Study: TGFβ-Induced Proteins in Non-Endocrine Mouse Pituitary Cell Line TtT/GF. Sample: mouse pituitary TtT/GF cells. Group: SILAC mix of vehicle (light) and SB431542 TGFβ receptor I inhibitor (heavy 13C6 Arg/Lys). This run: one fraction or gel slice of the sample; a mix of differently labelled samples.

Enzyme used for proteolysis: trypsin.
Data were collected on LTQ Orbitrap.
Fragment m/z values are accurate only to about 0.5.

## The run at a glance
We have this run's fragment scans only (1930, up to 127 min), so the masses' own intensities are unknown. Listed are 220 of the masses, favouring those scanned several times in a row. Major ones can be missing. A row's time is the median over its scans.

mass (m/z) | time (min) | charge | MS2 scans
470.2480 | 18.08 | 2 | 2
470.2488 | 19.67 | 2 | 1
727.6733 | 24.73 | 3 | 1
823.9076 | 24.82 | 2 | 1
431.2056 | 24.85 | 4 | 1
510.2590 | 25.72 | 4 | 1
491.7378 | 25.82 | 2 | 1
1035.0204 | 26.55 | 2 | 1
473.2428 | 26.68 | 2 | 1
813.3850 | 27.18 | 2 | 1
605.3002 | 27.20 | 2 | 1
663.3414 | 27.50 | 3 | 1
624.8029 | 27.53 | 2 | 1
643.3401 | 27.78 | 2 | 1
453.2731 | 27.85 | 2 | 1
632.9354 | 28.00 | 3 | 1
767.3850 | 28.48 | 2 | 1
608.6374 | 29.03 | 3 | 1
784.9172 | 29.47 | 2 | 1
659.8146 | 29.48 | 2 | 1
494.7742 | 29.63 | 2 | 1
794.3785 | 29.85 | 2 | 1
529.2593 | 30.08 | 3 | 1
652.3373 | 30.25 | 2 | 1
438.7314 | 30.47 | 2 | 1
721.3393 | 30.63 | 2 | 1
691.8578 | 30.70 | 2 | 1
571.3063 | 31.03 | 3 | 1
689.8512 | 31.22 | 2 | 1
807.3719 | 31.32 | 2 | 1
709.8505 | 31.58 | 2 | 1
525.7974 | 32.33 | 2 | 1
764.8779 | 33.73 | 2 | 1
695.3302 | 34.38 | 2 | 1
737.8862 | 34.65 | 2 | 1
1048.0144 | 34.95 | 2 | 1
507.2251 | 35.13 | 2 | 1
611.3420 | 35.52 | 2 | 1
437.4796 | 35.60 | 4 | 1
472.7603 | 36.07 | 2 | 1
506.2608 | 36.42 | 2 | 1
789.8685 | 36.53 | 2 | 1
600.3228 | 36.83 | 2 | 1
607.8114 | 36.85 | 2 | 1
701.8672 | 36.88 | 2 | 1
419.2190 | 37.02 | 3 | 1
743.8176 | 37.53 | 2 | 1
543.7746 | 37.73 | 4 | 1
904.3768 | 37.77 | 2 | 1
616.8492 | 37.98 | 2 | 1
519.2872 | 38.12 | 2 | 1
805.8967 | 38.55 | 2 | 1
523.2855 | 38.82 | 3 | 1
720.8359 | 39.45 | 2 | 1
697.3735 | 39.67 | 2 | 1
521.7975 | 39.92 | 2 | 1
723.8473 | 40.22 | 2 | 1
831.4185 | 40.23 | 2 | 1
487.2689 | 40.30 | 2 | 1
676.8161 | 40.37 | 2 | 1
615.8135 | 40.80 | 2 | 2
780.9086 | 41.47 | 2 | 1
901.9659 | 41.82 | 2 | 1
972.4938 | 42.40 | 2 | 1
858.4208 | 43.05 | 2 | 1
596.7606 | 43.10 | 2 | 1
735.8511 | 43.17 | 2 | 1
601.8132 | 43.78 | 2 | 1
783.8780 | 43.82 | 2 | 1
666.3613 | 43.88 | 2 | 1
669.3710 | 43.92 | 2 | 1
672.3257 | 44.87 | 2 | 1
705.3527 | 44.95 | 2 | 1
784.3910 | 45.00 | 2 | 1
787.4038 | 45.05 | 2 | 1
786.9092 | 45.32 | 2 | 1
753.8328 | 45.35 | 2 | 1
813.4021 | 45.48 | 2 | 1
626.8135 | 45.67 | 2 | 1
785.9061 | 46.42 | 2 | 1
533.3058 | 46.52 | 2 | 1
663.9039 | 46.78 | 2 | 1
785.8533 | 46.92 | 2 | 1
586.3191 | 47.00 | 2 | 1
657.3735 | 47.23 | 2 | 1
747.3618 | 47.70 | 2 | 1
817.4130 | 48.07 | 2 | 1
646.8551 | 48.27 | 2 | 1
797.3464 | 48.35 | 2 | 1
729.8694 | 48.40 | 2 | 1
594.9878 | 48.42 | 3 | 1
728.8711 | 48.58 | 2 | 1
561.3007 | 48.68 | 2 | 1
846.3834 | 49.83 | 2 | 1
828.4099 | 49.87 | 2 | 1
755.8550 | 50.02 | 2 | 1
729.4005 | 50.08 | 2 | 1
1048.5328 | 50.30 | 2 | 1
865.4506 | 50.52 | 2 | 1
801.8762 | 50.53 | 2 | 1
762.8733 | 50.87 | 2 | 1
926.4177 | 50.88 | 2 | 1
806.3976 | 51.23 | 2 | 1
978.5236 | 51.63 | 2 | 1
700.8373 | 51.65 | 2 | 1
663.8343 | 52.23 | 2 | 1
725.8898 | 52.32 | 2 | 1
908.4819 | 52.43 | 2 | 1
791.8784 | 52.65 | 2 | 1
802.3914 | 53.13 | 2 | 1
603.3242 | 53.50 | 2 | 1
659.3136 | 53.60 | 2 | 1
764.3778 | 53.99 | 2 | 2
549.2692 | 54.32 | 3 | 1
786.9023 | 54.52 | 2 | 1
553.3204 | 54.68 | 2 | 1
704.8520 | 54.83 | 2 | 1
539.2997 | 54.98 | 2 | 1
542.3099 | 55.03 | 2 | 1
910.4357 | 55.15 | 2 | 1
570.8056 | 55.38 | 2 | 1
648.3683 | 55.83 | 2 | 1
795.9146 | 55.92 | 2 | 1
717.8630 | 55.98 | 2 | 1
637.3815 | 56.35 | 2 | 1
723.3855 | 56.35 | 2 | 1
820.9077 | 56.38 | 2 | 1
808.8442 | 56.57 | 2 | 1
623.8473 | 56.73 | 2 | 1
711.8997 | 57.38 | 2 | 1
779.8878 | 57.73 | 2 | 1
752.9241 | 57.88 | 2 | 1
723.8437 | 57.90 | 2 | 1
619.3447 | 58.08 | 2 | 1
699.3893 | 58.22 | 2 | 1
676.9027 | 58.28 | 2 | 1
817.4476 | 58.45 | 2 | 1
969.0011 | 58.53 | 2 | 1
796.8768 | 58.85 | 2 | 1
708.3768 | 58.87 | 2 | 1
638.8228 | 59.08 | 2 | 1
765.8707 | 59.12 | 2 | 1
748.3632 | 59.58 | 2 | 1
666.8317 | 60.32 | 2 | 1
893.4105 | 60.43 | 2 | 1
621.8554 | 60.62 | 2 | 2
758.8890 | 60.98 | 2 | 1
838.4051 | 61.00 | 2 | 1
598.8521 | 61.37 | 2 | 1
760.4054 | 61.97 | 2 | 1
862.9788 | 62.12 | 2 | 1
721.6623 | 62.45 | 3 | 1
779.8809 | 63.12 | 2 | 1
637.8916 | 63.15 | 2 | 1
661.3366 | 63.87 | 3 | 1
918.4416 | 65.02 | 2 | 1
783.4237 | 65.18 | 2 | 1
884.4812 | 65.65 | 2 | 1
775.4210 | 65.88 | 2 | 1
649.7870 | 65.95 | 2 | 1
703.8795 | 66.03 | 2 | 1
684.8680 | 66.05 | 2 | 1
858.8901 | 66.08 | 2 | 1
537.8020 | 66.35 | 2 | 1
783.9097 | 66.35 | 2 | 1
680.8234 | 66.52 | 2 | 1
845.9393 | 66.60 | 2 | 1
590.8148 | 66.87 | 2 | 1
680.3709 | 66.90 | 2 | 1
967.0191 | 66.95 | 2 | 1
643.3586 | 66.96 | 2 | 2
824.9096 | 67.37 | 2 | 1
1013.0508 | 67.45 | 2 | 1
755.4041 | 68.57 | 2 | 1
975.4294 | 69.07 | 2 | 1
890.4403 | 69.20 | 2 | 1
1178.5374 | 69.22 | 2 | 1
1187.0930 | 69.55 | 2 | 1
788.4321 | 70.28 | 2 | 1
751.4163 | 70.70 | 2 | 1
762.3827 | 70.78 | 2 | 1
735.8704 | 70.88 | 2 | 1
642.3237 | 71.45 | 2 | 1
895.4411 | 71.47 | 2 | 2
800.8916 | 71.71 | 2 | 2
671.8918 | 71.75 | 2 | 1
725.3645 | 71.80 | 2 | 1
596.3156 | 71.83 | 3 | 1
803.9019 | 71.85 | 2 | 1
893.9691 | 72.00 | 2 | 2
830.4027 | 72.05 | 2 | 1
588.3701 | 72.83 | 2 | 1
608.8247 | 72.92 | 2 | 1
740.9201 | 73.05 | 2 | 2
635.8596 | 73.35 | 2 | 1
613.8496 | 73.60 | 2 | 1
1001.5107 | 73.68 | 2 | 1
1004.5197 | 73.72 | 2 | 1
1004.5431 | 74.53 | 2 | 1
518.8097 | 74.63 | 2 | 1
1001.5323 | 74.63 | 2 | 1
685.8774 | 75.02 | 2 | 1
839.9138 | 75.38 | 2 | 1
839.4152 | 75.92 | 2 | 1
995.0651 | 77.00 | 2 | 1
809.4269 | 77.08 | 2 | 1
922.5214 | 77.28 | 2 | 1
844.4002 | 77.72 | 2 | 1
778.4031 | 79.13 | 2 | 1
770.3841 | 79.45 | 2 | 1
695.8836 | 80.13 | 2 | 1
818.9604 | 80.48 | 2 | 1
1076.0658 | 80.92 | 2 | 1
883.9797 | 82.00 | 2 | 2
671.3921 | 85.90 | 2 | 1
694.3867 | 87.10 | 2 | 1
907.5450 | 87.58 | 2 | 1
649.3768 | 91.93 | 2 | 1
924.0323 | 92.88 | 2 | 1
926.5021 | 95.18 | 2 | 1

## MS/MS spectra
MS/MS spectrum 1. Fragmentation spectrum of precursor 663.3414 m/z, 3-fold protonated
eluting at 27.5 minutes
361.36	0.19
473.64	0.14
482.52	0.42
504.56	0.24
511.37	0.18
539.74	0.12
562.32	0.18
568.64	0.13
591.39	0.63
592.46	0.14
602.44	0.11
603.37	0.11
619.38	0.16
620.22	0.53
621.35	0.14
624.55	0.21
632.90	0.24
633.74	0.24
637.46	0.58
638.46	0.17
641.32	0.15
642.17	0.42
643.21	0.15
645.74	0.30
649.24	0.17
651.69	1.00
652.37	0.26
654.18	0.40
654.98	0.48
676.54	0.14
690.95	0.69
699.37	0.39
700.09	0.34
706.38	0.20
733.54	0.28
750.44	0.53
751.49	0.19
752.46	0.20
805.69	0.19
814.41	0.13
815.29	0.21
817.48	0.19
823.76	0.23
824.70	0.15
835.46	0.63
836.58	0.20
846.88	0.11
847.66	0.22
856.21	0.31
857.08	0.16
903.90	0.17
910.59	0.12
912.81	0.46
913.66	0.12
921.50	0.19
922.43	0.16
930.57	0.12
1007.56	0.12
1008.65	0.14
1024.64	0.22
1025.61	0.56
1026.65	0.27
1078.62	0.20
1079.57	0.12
Possible identities: {"QGRPVVIC[Carbamidomethyl]DKEDTETIK": "99%"}
Source protein: Glutamine--fructose-6-phosphate aminotransferase [isomerizing] 1 (Gfpt1, P47856)
Labelled peaks: 361.36 (y3), 482.52 (y8(2+)), 539.74 (y9(2+)), 591.39 (y5), 592.46 (y5+i), 619.38 (b6-H2O), 620.22 (y10(2+)), 632.90 (b11-H2O(2+)), 637.46 (b6), 638.46 (b6+i), 642.17 (b11(2+)), 676.54 (y11(2+)), 699.37 (b12(2+)), 706.38 (y6), 814.41 (b14(2+)), 817.48 (y7-H2O), 835.46 (y7), 836.58 (y7+i), 910.59 (b8), 921.50 (b16(2+) or y16-H2O(2+)), 930.57 (y16(2+)), 1007.56 (b9-H2O), 1025.61 (b9), 1026.65 (b9+i), 1078.62 (y9), 1079.57 (y9+i)

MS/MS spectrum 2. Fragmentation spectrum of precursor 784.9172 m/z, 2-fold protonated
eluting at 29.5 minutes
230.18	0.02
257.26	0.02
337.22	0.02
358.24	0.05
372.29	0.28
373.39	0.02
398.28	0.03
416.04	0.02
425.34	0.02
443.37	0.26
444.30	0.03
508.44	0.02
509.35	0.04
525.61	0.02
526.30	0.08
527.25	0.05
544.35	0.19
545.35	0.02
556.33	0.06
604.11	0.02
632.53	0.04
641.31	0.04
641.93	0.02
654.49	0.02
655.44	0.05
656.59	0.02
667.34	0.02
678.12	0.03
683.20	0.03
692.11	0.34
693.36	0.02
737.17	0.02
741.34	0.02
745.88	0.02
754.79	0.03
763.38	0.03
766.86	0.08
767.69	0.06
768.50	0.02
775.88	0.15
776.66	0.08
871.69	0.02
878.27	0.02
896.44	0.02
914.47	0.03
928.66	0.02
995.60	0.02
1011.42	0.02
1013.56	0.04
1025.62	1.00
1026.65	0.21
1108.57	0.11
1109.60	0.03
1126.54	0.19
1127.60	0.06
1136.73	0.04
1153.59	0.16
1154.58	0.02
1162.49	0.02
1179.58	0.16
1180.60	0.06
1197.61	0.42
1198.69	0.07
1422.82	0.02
Possible identities: {"SVTQQPGSEVIAPQK": "99%"}
Source protein: Valine--tRNA ligase (Vars1, Q9Z1Q9)
Labelled peaks: 372.29 (y3), 373.39 (y3+i), 398.28 (b4-H2O), 443.37 (y4), 444.30 (y4+i), 526.30 (b5-H2O), 544.35 (b5), 545.35 (b5+i), 556.33 (y5), 632.53 (y12-H2O(2+)), 641.31 (b6), 655.44 (y6), 656.59 (y6+i), 692.11 (y13(2+)), 775.88 (p-H2O(2+)), 896.44 (b9-H2O), 914.47 (b9), 928.66 (y9), 1013.56 (b10), 1025.62 (y10), 1026.65 (y10+i), 1108.57 (b11-H2O), 1126.54 (b11), 1127.60 (b11+i), 1136.73 (y11-NH3), 1153.59 (y11), 1154.58 (y11+i), 1179.58 (b12-H2O), 1197.61 (b12), 1198.69 (b12+i), 1422.82 (b14)

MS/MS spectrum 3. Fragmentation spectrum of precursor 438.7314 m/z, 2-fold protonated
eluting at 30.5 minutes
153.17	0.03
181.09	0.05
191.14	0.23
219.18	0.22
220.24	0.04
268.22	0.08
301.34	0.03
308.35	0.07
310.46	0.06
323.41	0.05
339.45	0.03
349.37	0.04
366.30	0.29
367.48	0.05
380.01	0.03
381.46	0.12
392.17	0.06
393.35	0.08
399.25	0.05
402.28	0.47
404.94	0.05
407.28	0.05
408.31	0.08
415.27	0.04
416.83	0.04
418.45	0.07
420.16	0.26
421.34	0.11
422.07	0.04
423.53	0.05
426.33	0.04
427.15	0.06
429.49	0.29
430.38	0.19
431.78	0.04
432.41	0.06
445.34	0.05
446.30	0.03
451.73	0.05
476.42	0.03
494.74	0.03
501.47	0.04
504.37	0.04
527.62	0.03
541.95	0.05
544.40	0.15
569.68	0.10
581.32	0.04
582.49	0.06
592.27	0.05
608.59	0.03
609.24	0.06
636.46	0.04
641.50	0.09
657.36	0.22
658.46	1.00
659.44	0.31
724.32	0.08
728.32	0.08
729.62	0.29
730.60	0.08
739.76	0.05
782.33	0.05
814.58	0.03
Possible identities: {"FANYIDK[Label:13C(6)]": "99%"}
Source protein: Vimentin (Vim, P20152)
Labelled peaks: 153.17 (y1), 191.14 (a2), 219.18 (b2), 268.22 (y2), 381.46 (y3), 544.40 (y4), 592.27 (b5-NH3), 641.50 (y5-NH3), 658.46 (y5), 659.44 (y5+i), 724.32 (b6), 729.62 (y6), 730.60 (y6+i)

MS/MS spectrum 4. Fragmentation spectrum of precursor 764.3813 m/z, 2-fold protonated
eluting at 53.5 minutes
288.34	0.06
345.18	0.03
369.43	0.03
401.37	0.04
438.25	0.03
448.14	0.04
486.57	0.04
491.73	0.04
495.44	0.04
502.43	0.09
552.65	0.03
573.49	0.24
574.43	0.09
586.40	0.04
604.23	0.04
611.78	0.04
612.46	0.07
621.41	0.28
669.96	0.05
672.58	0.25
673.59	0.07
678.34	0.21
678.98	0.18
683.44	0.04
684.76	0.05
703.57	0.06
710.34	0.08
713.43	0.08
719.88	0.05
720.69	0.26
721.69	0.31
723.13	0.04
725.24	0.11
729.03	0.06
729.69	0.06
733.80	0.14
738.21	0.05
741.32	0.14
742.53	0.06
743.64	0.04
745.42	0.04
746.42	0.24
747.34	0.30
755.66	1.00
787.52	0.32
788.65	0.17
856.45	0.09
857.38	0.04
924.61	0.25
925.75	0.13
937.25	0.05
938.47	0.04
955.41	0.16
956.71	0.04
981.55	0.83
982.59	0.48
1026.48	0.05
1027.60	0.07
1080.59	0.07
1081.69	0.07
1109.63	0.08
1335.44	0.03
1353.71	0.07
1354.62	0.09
Possible identities: {"ATDC[Carbamidomethyl]VGHDVATLLR": "99%"}
Source protein: Hexokinase-1 (Hk1, P17710)
Labelled peaks: 401.37 (y3), 448.14 (b4), 502.43 (y4), 573.49 (y5), 574.43 (y5+i), 586.40 (b6-H2O), 604.23 (b6), 672.58 (y6), 673.59 (y6+i), 678.34 (y12(2+)), 713.43 (a7), 729.03 (y13(2+)), 741.32 (b7), 755.66 (p-H2O(2+)), 787.52 (y7), 788.65 (y7+i), 856.45 (b8), 857.38 (b8+i), 924.61 (y8), 925.75 (y8+i), 955.41 (b9), 981.55 (y9), 982.59 (y9+i), 1026.48 (b10), 1109.63 (b11-H2O), 1353.71 (b13)

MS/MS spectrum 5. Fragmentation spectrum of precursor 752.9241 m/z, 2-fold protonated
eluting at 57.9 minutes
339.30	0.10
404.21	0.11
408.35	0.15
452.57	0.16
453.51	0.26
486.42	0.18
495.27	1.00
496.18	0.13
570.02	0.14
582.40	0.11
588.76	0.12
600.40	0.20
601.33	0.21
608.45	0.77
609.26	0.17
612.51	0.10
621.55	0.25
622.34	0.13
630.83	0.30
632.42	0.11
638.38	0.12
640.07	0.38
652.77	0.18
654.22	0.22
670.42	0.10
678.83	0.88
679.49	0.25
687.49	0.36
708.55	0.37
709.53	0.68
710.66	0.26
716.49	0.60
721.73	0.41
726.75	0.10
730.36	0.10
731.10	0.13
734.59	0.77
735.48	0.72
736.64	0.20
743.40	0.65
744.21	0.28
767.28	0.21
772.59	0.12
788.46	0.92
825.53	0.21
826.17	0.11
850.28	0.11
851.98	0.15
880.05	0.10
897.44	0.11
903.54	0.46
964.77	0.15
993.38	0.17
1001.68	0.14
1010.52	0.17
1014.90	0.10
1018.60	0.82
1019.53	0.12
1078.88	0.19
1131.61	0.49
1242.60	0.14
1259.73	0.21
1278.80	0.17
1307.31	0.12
Possible identities: {"LLAENNEIISNIR[Label:13C(6)]": "99%"}
Source protein: Alpha-mannosidase 2 (Man2a1, P27046)
Labelled peaks: 408.35 (y3), 495.27 (y4), 496.18 (y4+i), 608.45 (y5), 609.26 (y5+i), 638.38 (b6-NH3), 640.07 (y11(2+)), 721.73 (y6), 897.44 (b8), 964.77 (y8), 1010.52 (b9), 1078.88 (y9), 1278.80 (y11)

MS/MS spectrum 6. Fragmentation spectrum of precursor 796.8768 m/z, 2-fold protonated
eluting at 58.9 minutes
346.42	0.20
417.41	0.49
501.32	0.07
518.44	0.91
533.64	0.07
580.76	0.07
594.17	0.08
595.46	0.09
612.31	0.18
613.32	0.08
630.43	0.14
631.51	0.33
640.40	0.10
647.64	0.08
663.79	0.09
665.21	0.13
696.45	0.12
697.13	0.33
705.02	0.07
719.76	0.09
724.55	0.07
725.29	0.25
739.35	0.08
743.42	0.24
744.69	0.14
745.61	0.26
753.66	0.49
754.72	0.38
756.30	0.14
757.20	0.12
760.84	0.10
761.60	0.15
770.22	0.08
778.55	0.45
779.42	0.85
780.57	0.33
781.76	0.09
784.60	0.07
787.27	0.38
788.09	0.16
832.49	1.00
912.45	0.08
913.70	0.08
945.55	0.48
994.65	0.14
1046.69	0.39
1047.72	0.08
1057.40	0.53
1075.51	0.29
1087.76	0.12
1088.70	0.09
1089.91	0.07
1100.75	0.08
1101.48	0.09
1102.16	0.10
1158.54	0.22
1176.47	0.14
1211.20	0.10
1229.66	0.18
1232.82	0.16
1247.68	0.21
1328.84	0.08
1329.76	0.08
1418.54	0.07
Possible identities: {"EAC[Carbamidomethyl]WTISNITAGNR": "99%"}
Source protein: Importin subunit alpha-5 (Kpna1, Q60960) (or a close relative)
Labelled peaks: 346.42 (y3), 417.41 (y4), 501.32 (y5-NH3), 518.44 (y5), 630.43 (b5-H2O), 631.51 (y6), 697.13 (y12(2+)), 743.42 (b6-H2O), 745.61 (y7), 761.60 (b6), 832.49 (y8), 945.55 (y9), 1046.69 (y10), 1047.72 (y10+i), 1075.51 (b9), 1229.66 (b11-H2O), 1232.82 (y11), 1247.68 (b11)

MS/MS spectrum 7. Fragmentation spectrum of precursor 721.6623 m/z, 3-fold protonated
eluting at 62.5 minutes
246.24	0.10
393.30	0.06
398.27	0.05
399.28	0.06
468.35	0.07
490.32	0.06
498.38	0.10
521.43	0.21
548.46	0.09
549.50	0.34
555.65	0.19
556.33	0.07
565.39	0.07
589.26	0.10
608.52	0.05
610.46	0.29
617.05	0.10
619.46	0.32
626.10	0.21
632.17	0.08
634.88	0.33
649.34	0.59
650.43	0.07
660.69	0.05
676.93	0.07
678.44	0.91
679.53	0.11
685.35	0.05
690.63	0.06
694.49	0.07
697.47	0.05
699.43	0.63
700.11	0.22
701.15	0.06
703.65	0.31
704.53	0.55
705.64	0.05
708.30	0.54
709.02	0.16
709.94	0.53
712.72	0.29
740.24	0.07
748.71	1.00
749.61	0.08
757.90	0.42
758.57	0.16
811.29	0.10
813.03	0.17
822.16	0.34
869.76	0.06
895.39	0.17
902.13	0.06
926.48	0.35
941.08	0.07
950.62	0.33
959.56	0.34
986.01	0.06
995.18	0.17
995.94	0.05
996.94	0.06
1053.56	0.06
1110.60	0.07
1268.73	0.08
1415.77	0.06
Possible identities: {"GPQLFHMDPSGTFVQC[Carbamidomethyl]DAR": "99%"}
Source protein: Proteasome subunit alpha type-5 (Psma5, Q9Z2U1)
Labelled peaks: 246.24 (y2), 521.43 (y4), 555.65 (b10(2+)), 610.46 (y11-H2O(2+)), 619.46 (y11(2+)), 626.10 (b12-H2O(2+)), 634.88 (b12(2+)), 649.34 (y5), 650.43 (y5+i), 676.93 (y12(2+)), 699.43 (b13-H2O(2+)), 708.30 (b13(2+)), 757.90 (b14(2+)), 811.29 (y14(2+) or b7), 813.03 (b15-H2O(2+)), 822.16 (b15(2+)), 895.39 (y7), 902.13 (b16(2+)), 926.48 (b8), 941.08 (y16(2+)), 950.62 (b17-H2O(2+)), 959.56 (b17(2+)), 986.01 (b18-H2O(2+)), 995.18 (b18(2+)), 1110.60 (b10), 1268.73 (b12), 1415.77 (b13)

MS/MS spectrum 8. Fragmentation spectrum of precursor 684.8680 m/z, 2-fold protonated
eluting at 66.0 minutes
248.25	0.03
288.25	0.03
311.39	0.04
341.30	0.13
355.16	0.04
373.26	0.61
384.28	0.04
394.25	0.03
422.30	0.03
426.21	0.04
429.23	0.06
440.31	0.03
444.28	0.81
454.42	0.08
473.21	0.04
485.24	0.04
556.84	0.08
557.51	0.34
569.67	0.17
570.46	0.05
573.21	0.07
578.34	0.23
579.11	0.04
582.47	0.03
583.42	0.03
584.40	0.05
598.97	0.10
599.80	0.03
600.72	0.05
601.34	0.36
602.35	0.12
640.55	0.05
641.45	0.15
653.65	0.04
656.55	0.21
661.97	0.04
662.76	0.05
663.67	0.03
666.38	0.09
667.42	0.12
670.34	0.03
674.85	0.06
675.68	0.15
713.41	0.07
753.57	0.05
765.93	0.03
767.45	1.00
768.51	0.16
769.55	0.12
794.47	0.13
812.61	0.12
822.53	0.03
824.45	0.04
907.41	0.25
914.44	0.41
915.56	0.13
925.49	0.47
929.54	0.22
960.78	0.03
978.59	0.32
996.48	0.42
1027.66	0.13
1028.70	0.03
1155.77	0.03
Possible identities: {"GDGPIC[Carbamidomethyl]LVLAPTR": "99%"}
Source protein: Probable ATP-dependent RNA helicase DDX5 (Ddx5, Q61656) (or a close relative)
Labelled peaks: 355.16 (y3-H2O), 373.26 (y3), 422.30 (b5-H2O), 426.21 (y4-H2O), 440.31 (b5), 444.28 (y4), 557.51 (y5), 598.97 (y11(2+)), 656.55 (y12(2+) or y6), 675.68 (p-H2O(2+)), 713.41 (b7), 769.55 (y7), 794.47 (b8-H2O), 907.41 (b9-H2O), 925.49 (b9), 929.54 (y8), 978.59 (b10-H2O), 996.48 (b10)

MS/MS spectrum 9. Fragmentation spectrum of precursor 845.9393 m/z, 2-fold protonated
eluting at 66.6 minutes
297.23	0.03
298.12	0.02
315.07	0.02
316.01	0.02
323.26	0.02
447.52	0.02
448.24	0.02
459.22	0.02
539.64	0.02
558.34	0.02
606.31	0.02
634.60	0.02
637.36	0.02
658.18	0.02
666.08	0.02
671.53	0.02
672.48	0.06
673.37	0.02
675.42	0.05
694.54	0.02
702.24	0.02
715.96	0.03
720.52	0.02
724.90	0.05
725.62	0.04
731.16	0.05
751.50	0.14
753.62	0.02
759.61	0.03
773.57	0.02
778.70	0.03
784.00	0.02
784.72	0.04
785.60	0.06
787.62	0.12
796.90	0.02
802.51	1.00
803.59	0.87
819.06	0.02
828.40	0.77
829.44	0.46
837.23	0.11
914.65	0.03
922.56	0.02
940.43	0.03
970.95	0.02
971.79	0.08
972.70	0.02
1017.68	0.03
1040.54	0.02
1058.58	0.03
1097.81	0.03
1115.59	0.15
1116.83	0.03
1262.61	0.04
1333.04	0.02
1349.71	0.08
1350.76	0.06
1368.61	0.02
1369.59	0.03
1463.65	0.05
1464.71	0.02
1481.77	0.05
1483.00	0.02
Possible identities: {"EIVSFGSGYGGNSLLGK[Label:13C(6)]": "99%"}
Source protein: Phosphoenolpyruvate carboxykinase [GTP], mitochondrial (Pck2, Q8BH04)
Labelled peaks: 323.26 (y3), 637.36 (y6), 675.42 (y14(2+)), 694.54 (y7), 724.90 (y15(2+)), 751.50 (y8), 837.23 (p-H2O(2+)), 914.65 (y9), 940.43 (b9), 1040.54 (y11-H2O), 1058.58 (y11), 1115.59 (y12), 1262.61 (y13), 1349.71 (y14), 1368.61 (b14), 1481.77 (b15)

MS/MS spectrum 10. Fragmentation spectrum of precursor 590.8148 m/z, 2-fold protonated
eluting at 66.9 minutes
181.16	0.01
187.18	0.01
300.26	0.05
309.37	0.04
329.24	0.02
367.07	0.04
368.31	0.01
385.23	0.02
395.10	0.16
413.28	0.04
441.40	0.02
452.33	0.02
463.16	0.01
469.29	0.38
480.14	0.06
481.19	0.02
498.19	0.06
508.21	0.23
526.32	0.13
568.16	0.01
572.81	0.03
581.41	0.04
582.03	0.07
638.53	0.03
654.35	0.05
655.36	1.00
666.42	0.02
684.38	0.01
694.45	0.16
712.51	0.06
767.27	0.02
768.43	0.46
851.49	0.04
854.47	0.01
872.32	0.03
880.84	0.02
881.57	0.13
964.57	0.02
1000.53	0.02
Possible identities: {"EGLLLWC[Carbamidomethyl]QR[Label:13C(6)]": "99%"}
Source protein: Alpha-actinin-1 (Actn1, Q7TPR4) (or a close relative)
Labelled peaks: 181.16 (y1), 300.26 (b3), 309.37 (y2), 413.28 (b4), 441.40 (y6(2+)), 469.29 (y3), 526.32 (b5 or y8(2+)), 582.03 (p-H2O(2+)), 655.36 (y4), 694.45 (b6-H2O), 712.51 (b6), 768.43 (y5), 854.47 (b7-H2O), 881.57 (y6), 1000.53 (b8)

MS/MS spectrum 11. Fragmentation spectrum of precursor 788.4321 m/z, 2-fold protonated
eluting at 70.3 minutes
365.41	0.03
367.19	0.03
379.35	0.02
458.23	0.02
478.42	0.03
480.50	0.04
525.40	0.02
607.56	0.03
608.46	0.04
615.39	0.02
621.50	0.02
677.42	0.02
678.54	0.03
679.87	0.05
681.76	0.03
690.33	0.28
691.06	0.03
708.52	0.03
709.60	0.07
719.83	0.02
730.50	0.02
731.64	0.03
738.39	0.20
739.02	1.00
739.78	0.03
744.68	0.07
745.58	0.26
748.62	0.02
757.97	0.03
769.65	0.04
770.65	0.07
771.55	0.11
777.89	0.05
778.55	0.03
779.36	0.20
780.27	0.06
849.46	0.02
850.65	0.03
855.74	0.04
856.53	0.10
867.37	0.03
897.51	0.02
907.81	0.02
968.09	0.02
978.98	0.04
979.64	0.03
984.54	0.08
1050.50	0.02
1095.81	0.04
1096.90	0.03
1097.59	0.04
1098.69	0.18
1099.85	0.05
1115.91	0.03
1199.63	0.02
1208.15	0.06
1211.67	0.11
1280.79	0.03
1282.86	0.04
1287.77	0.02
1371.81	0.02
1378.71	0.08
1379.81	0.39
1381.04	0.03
Possible identities: {"VPPAINQFTQALDR[Label:13C(6)]": "99%"}
Source protein: Large ribosomal subunit protein eL8 (Rpl7a, P12970)
Labelled peaks: 365.41 (b4), 478.42 (b5), 608.46 (y5), 690.33 (y12(2+)), 709.60 (y6), 739.02 (y13(2+)), 779.36 (p-H2O(2+)), 849.46 (b8-H2O), 856.53 (y7), 984.54 (y8), 1098.69 (y9), 1099.85 (y9+i), 1211.67 (y10), 1280.79 (b12), 1282.86 (y11), 1378.71 (b13-NH3), 1379.81 (y12)

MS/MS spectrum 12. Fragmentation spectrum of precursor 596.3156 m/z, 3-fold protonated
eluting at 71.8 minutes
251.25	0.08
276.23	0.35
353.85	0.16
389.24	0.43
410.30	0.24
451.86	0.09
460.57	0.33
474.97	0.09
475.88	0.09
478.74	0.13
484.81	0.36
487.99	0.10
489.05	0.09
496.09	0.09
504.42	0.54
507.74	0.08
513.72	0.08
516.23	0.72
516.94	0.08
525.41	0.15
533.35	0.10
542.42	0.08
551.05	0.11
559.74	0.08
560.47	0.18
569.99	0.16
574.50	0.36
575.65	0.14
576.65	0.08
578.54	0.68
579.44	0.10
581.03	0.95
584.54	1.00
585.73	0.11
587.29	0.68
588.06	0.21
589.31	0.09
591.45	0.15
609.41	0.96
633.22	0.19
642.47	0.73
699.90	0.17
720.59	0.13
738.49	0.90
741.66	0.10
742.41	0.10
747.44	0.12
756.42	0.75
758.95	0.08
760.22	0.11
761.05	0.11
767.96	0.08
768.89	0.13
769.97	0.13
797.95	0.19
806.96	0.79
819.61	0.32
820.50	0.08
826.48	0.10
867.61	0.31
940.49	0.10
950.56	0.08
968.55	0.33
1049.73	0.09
Possible identities: {"HASSILPITEFSDITR": "99%"}
Source protein: Lamina-associated polypeptide 2, isoforms beta/delta/epsilon/gamma (Tmpo, Q61029)
Labelled peaks: 276.23 (y2), 353.85 (b7(2+)), 389.24 (y3), 410.30 (b8(2+)), 451.86 (b9-H2O(2+)), 484.81 (y8(2+)), 504.42 (y4), 525.41 (b10(2+)), 591.45 (y5), 609.41 (b6), 642.47 (b12(2+)), 699.90 (b13(2+)), 738.49 (y6), 747.44 (b14-H2O(2+)), 756.42 (b14(2+)), 797.95 (b15-H2O(2+)), 806.96 (b15(2+)), 819.61 (b8), 820.50 (b8+i), 867.61 (y7), 950.56 (y8-H2O), 968.55 (y8), 1049.73 (b10)

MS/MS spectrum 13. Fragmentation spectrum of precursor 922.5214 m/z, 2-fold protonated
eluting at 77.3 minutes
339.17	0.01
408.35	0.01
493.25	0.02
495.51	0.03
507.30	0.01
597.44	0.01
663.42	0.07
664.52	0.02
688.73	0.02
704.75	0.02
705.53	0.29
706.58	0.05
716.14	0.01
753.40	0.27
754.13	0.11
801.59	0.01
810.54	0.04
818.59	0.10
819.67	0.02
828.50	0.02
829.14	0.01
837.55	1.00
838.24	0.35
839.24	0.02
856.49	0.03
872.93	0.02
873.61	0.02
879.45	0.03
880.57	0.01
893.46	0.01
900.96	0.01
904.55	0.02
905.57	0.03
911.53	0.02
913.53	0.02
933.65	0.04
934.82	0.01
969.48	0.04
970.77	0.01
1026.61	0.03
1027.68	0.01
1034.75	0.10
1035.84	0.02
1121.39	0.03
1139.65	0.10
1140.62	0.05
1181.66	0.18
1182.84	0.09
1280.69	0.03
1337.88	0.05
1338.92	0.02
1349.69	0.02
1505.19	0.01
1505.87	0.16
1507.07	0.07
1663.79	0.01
Possible identities: {"VAPAPAGVFTDIPISNIR[Label:13C(6)]": "99%"}
Source protein: Dihydrolipoyllysine-residue acetyltransferase component of pyruvate dehydrogenase complex, mitochondrial (Dlat, Q8BMF4)
Labelled peaks: 495.51 (y4), 663.42 (b8), 664.52 (b8+i), 705.53 (y6), 706.58 (y6+i), 753.40 (y14(2+)), 810.54 (b9), 818.59 (y7), 819.67 (y7+i), 828.50 (y16-H2O(2+)), 837.55 (y16(2+)), 872.93 (y17(2+)), 911.53 (b10), 913.53 (p-H2O(2+)), 933.65 (y8), 934.82 (y8+i), 1026.61 (b11), 1027.68 (b11+i), 1034.75 (y9), 1035.84 (y9+i), 1139.65 (b12), 1140.62 (b12+i), 1181.66 (y10), 1182.84 (y10+i), 1280.69 (y11), 1337.88 (y12), 1338.92 (y12+i), 1505.87 (y14), 1507.07 (y14+i)

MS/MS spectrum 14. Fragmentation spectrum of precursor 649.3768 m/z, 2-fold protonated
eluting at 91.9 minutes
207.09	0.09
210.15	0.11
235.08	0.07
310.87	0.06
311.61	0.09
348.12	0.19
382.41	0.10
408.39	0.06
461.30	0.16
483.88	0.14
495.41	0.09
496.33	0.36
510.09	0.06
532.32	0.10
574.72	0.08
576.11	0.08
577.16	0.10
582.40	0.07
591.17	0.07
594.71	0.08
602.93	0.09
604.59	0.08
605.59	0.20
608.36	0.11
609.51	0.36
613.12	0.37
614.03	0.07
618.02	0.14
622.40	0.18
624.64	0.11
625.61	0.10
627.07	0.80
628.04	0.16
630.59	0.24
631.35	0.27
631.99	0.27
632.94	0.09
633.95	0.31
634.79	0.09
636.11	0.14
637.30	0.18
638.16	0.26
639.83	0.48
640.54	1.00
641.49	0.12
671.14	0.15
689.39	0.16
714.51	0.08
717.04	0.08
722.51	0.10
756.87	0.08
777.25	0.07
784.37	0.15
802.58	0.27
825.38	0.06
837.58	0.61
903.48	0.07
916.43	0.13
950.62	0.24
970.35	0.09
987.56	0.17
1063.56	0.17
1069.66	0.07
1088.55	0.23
Possible identities: {"SFLLDLLNATGK[Label:13C(6)]": "99%"}
Source protein: Putative ATP-dependent RNA helicase Pl10 (D1Pas1, P16381) (or a close relative)
Labelled peaks: 207.09 (a2), 210.15 (y2), 235.08 (b2), 348.12 (b3), 382.41 (y4), 461.30 (b4), 496.33 (y5), 532.32 (y10(2+)), 576.11 (b5), 609.51 (y6), 640.54 (p-H2O(2+)), 689.39 (b6), 722.51 (y7), 784.37 (b7-H2O), 802.58 (b7), 837.58 (y8), 916.43 (b8), 950.62 (y9), 987.56 (b9), 1063.56 (y10), 1088.55 (b10)

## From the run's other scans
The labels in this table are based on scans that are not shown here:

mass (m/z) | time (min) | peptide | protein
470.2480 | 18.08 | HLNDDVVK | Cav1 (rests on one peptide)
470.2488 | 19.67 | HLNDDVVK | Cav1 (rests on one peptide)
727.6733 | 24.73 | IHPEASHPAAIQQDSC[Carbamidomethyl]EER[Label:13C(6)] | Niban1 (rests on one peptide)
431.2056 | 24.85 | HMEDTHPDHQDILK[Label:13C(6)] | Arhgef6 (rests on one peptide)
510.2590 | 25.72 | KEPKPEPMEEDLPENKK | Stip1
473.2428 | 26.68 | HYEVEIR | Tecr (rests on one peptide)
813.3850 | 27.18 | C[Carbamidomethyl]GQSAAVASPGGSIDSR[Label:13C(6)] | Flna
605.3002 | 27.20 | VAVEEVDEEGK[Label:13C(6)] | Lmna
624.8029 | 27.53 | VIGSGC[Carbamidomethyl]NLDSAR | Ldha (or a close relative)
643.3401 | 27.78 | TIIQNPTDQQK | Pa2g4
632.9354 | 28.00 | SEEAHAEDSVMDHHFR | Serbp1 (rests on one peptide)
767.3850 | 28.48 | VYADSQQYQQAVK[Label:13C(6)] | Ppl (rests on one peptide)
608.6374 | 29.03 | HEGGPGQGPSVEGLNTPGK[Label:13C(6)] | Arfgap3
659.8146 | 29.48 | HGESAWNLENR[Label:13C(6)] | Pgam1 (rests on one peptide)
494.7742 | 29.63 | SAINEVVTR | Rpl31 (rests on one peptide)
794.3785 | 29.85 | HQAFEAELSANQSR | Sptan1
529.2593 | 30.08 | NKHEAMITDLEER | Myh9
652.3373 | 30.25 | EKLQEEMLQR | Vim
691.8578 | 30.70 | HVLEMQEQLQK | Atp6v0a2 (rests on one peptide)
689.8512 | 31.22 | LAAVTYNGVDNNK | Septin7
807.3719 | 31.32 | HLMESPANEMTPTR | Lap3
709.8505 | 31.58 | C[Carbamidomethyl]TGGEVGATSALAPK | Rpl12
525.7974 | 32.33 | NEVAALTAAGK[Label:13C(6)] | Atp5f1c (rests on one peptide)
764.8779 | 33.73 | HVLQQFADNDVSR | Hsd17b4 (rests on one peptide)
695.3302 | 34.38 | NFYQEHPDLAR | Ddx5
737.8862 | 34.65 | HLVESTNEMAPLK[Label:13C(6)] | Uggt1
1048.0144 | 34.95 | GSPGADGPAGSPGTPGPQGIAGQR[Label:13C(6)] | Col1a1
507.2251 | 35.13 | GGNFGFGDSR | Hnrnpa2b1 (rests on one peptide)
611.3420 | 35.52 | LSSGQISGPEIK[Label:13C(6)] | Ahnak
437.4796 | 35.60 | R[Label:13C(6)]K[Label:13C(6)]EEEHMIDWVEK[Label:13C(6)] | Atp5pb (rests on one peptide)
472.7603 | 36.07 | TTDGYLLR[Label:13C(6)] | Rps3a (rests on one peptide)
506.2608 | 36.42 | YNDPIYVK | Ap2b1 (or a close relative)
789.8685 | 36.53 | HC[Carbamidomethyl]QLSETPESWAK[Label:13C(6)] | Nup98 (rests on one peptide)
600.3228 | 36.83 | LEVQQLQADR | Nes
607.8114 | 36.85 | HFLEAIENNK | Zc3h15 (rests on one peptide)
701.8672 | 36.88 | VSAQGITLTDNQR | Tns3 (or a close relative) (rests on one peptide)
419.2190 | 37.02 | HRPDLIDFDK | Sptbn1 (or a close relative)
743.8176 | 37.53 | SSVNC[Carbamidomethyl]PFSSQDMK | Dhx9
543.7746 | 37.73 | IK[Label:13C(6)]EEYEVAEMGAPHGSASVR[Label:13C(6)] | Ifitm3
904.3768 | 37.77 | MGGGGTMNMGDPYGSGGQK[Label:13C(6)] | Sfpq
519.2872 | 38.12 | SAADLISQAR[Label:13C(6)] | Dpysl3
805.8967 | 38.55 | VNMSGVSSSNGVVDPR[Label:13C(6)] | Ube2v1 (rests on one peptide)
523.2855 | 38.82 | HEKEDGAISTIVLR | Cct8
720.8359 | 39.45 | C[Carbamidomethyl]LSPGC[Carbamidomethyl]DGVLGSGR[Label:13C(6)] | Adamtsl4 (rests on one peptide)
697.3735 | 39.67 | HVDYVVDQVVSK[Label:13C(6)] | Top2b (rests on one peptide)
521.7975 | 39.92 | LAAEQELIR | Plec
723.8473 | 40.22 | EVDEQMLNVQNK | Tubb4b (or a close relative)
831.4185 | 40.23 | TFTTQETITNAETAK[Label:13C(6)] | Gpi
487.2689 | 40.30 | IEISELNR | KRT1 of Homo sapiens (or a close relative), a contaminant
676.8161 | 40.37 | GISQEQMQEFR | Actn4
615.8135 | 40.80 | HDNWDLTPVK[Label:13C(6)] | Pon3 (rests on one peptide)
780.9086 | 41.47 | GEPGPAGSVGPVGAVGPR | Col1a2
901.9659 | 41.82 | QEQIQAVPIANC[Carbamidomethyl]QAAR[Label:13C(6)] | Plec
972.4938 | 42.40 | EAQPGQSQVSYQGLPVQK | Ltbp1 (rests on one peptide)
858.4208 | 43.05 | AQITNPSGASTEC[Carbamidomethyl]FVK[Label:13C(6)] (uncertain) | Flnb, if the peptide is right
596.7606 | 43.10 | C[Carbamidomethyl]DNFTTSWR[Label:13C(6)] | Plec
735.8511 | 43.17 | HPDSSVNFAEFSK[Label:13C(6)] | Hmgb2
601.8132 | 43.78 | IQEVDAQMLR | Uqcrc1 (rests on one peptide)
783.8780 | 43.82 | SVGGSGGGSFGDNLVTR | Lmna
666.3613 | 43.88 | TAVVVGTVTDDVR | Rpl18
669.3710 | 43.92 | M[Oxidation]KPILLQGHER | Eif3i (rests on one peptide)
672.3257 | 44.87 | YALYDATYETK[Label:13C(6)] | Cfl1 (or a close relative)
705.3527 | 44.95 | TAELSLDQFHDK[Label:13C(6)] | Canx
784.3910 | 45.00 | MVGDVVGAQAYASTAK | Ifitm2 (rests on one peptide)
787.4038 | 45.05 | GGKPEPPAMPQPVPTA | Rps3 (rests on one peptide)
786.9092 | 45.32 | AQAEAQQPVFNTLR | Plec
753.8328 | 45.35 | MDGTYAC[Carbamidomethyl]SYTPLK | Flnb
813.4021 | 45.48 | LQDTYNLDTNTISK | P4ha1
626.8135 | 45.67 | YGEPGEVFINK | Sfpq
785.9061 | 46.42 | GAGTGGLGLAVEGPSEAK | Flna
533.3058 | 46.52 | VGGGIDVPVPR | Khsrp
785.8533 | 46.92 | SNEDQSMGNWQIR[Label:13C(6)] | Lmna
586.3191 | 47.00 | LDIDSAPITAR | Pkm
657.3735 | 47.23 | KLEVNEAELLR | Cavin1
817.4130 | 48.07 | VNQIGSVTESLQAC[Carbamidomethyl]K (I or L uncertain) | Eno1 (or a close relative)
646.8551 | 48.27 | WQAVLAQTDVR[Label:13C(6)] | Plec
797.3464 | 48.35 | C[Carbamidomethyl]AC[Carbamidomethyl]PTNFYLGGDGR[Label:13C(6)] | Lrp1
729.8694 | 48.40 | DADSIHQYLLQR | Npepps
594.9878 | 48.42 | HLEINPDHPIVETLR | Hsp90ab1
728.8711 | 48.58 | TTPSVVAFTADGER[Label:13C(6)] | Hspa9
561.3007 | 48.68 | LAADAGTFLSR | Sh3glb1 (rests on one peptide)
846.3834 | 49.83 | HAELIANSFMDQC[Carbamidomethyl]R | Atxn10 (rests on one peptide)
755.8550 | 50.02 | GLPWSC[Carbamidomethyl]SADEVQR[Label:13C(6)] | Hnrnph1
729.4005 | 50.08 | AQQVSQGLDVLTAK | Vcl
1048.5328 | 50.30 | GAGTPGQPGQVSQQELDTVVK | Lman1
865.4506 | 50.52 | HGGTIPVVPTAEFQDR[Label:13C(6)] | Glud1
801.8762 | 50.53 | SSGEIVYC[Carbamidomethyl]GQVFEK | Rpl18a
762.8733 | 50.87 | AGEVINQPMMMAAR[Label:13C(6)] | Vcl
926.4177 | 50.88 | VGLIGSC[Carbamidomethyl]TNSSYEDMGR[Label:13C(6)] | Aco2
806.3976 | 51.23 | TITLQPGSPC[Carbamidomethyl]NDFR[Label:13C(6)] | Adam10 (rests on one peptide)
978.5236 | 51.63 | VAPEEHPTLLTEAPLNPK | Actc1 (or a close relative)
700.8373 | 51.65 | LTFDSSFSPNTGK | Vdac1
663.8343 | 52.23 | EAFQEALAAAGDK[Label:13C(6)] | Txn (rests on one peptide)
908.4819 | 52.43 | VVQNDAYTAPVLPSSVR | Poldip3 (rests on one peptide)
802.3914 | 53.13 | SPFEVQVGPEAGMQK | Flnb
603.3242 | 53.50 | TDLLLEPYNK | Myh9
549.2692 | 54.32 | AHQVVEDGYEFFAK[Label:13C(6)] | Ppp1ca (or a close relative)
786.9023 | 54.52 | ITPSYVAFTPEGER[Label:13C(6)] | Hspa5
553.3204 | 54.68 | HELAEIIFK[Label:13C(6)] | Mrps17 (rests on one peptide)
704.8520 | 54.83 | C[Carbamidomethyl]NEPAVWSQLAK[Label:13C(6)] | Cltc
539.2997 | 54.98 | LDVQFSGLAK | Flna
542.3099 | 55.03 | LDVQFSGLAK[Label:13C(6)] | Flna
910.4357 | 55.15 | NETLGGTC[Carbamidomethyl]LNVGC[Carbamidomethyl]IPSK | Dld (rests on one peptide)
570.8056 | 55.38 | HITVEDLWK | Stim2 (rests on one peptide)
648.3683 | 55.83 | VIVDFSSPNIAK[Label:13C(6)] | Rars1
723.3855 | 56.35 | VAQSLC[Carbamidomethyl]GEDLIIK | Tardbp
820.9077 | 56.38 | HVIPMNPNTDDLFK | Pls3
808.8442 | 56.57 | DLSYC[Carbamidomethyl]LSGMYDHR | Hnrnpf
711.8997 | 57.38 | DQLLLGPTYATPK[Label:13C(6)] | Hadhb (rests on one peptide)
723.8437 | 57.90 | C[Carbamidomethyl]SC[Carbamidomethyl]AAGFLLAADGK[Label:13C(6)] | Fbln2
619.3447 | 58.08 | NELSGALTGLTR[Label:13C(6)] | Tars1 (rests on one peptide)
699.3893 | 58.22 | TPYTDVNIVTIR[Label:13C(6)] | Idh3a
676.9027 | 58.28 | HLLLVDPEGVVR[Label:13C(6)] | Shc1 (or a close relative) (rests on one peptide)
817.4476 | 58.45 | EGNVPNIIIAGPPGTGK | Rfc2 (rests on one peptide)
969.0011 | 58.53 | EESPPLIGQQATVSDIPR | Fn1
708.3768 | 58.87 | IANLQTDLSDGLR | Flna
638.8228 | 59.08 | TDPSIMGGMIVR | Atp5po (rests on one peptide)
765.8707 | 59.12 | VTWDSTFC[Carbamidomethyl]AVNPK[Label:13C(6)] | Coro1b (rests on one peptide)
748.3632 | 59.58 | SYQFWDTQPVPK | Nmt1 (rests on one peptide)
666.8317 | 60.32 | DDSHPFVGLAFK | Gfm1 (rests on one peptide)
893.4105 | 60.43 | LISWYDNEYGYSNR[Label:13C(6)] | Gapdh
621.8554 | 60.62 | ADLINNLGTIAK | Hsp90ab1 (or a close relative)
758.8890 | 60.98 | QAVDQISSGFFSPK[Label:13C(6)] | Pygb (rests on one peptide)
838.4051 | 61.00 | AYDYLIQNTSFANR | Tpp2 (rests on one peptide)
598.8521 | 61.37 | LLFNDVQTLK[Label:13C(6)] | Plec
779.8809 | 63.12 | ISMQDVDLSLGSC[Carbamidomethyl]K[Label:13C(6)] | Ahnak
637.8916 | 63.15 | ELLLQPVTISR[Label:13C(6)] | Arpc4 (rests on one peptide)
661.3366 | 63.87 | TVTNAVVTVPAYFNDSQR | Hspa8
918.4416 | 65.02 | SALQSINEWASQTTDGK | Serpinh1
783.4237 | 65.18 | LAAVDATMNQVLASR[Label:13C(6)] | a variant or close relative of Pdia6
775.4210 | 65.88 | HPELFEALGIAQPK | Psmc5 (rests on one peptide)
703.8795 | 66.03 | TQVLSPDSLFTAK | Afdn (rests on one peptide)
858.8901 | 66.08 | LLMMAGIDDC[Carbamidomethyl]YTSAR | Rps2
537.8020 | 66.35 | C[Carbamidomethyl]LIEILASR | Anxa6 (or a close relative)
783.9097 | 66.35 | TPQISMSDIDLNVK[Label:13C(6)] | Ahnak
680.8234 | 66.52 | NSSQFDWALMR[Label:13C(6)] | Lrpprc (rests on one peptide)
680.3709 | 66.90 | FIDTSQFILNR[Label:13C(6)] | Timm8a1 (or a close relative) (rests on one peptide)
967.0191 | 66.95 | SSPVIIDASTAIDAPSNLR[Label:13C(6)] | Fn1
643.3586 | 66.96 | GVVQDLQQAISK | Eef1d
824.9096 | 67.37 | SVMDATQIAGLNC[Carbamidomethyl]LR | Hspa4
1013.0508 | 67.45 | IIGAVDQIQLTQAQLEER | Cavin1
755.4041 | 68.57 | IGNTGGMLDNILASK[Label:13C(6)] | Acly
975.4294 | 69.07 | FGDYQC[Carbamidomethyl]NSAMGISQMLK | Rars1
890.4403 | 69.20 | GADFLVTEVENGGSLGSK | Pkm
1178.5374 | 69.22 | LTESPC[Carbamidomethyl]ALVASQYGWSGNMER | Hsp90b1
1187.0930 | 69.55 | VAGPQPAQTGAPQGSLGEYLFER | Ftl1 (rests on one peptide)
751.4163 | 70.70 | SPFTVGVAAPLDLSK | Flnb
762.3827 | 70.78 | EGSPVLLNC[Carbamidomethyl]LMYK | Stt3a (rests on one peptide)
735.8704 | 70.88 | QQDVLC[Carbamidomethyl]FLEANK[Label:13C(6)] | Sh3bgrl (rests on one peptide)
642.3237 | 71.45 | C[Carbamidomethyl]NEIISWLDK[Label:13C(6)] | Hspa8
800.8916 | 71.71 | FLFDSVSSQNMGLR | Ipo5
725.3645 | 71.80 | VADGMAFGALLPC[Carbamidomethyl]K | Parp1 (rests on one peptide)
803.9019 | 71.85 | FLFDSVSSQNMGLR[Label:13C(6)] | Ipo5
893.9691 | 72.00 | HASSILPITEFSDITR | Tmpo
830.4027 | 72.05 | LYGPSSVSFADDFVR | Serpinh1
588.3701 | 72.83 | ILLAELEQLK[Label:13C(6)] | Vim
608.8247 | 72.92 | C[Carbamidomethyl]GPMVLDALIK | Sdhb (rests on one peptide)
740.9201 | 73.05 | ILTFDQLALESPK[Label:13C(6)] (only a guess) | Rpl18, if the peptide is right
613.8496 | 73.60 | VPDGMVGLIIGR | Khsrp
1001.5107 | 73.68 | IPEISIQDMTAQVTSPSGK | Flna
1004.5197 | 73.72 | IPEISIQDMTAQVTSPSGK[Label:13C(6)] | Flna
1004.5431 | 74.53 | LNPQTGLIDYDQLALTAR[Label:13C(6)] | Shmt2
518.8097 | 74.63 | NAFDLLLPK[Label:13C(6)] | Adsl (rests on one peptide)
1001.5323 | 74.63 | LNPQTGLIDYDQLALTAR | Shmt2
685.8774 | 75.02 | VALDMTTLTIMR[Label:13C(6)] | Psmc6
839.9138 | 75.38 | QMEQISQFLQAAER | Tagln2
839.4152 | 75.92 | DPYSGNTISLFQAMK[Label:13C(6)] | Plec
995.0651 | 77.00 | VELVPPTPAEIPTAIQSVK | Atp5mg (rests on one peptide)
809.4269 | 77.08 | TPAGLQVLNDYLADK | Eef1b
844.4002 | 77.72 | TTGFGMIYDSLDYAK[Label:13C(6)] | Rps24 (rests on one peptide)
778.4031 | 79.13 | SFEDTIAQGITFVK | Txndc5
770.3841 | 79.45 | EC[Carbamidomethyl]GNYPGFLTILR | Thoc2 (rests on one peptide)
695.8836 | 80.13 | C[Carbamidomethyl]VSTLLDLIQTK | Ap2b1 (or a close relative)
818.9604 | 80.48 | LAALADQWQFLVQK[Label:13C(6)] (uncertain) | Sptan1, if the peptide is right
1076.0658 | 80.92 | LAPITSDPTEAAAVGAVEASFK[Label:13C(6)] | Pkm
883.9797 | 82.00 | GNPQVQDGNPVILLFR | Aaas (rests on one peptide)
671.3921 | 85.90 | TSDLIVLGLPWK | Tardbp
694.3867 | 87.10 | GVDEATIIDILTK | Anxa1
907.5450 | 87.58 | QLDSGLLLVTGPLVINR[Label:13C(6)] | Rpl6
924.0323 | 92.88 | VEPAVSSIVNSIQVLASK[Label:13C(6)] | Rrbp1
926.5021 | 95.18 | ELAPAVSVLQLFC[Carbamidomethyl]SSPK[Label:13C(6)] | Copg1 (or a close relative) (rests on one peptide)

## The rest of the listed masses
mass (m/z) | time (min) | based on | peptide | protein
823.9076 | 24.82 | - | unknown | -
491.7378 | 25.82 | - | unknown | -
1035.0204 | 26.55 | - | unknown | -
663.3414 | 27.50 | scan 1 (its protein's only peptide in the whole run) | QGRPVVIC[Carbamidomethyl]DKEDTETIK | Gfpt1 (rests on one peptide)
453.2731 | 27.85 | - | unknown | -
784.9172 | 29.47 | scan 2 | SVTQQPGSEVIAPQK | Vars1
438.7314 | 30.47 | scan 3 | FANYIDK[Label:13C(6)] | Vim
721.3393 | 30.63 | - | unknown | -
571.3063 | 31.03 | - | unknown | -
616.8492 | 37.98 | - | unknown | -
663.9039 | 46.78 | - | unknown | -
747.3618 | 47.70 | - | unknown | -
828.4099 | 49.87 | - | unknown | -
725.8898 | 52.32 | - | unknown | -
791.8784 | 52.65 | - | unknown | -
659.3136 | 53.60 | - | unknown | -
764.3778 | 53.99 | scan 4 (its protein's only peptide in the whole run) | ATDC[Carbamidomethyl]VGHDVATLLR | Hk1 (rests on one peptide)
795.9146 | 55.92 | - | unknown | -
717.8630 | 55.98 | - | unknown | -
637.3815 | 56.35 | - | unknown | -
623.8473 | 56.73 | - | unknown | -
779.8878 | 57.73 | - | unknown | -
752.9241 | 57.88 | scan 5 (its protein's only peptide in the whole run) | LLAENNEIISNIR[Label:13C(6)] | Man2a1 (rests on one peptide)
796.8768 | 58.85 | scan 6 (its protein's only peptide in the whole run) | EAC[Carbamidomethyl]WTISNITAGNR | Kpna1 (or a close relative) (rests on one peptide)
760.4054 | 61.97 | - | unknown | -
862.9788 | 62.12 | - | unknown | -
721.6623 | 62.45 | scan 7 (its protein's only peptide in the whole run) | GPQLFHMDPSGTFVQC[Carbamidomethyl]DAR | Psma5 (rests on one peptide)
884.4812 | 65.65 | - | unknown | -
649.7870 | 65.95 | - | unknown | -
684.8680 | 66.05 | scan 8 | GDGPIC[Carbamidomethyl]LVLAPTR | Ddx5 (or a close relative)
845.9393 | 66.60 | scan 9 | EIVSFGSGYGGNSLLGK[Label:13C(6)] | Pck2
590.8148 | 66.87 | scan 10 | EGLLLWC[Carbamidomethyl]QR[Label:13C(6)] | Actn1 (or a close relative)
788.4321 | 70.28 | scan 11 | VPPAINQFTQALDR[Label:13C(6)] | Rpl7a
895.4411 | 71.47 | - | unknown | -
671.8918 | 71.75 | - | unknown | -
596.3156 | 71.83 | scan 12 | HASSILPITEFSDITR | Tmpo
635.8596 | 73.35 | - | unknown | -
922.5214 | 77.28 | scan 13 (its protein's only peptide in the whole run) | VAPAPAGVFTDIPISNIR[Label:13C(6)] | Dlat (rests on one peptide)
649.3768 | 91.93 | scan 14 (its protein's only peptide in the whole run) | SFLLDLLNATGK[Label:13C(6)] | D1Pas1 (or a close relative) (rests on one peptide)

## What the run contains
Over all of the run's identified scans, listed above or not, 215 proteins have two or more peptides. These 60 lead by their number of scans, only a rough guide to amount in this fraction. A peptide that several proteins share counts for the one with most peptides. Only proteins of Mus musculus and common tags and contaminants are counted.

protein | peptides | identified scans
Plectin (Plec, Q9QXS1) | 28 | 39
Actin, cytoplasmic 2 (Actg1, P63260) (or a close relative) | 7 | 31
Heat shock protein HSP 90-beta (Hsp90ab1, P11499) | 10 | 28
AHNAK nucleoprotein (Ahnak, E9Q616) | 19 | 27
Histone H4 (H4c1, P62806) | 3 | 27
Filamin-A (Flna, Q8BTM8) | 17 | 25
Vimentin (Vim, P20152) | 13 | 22
Fibronectin (Fn1, P11276) | 15 | 21
Filamin-B (Flnb, Q80X90) | 12 | 19
Heat shock cognate 71 kDa protein (Hspa8, P63017) | 12 | 18
Spectrin alpha chain, non-erythrocytic 1 (Sptan1, P16546) | 11 | 18
Collagen alpha-2(I) chain (Col1a2, Q01149) | 11 | 17
Myosin-9 (Myh9, Q8VDD5) | 10 | 17
Collagen alpha-1(I) chain (Col1a1, P11087) | 11 | 14
Prelamin-A/C (Lmna, P48678) | 9 | 14
Annexin A2 (Anxa2, P07356) | 9 | 14
Talin-1 (Tln1, P26039) | 7 | 14
Serpin H1 (Serpinh1, P19324) | 7 | 14
Endoplasmic reticulum chaperone BiP (Hspa5, P20029) | 10 | 13
Tubulin beta-4B chain (Tubb4b, P68372) (or a close relative) | 7 | 12
Vinculin (Vcl, Q64727) | 9 | 11
Pyruvate kinase PKM (Pkm, P52480) | 9 | 11
Annexin A1 (Anxa1, P10107) | 6 | 11
Cytoplasmic dynein 1 heavy chain 1 (Dync1h1, Q9JHU4) | 6 | 10
Ras GTPase-activating-like protein IQGAP1 (Iqgap1, Q9JKF1) | 7 | 9
Stress-70 protein, mitochondrial (Hspa9, P38647) | 6 | 9
ATP synthase F(1) complex subunit alpha, mitochondrial (Atp5f1a, Q03265) | 5 | 9
Cytoskeleton-associated protein 4 (Ckap4, Q8BMK4) | 7 | 8
Fibulin-2 (Fbln2, P37889) | 5 | 8
Phosphoglycerate kinase 1 (Pgk1, P09411) | 5 | 7
Spectrin beta chain, non-erythrocytic 1 (Sptbn1, Q62261) | 5 | 7
Fructose-bisphosphate aldolase A (Aldoa, P05064) | 5 | 7
Endoplasmin (Hsp90b1, P08113) | 5 | 7
Far upstream element-binding protein 2 (Khsrp, Q3U0V1) | 5 | 7
Eukaryotic initiation factor 4A-I (Eif4a1, P60843) | 4 | 7
Protein disulfide-isomerase (P4hb, P09103) | 4 | 7
Prolow-density lipoprotein receptor-related protein 1 (Lrp1, Q91ZX7) | 4 | 7
Heterogeneous nuclear ribonucleoprotein H (Hnrnph1, O35737) | 3 | 7
Alpha-enolase (Eno1, P17182) | 5 | 6
Clathrin heavy chain 1 (Cltc, Q68FD5) | 5 | 6
Elongation factor 2 (Eef2, P58252) | 4 | 6
Protein disulfide-isomerase A3 (Pdia3, P27773) | 4 | 6
Large ribosomal subunit protein uL11 (Rpl12, P35979) | 4 | 6
Alpha-actinin-1 (Actn1, Q7TPR4) | 4 | 6
Malate dehydrogenase, mitochondrial (Mdh2, P08249) | 4 | 6
Aconitate hydratase, mitochondrial (Aco2, Q99KI0) | 4 | 6
Glucose-6-phosphate 1-dehydrogenase X (G6pdx, Q00612) | 4 | 6
ATP synthase F(1) complex catalytic subunit beta, mitochondrial (Atp5f1b, P56480) | 4 | 6
L-lactate dehydrogenase A chain (Ldha, P06151) | 4 | 6
Dihydropyrimidinase-related protein 3 (Dpysl3, Q62188) | 4 | 6
Cofilin-1 (Cfl1, P18760) | 3 | 6
Large ribosomal subunit protein eL8 (Rpl7a, P12970) | 3 | 6
Elongation factor 1-delta (Eef1d, P57776) | 3 | 6
Moesin (Msn, P26041) | 3 | 6
Triosephosphate isomerase (Tpi1, P17751) | 3 | 6
Y-box-binding protein 1 (Ybx1, P62960) | 3 | 6
Lamina-associated polypeptide 2, isoforms beta/delta/epsilon/gamma (Tmpo, Q61029) | 2 | 6
Large ribosomal subunit protein uL4 (Rpl4, Q9D8E6) | 4 | 5
Calnexin (Canx, P35564) | 4 | 5
Ornithine aminotransferase, mitochondrial (Oat, P29758) | 4 | 5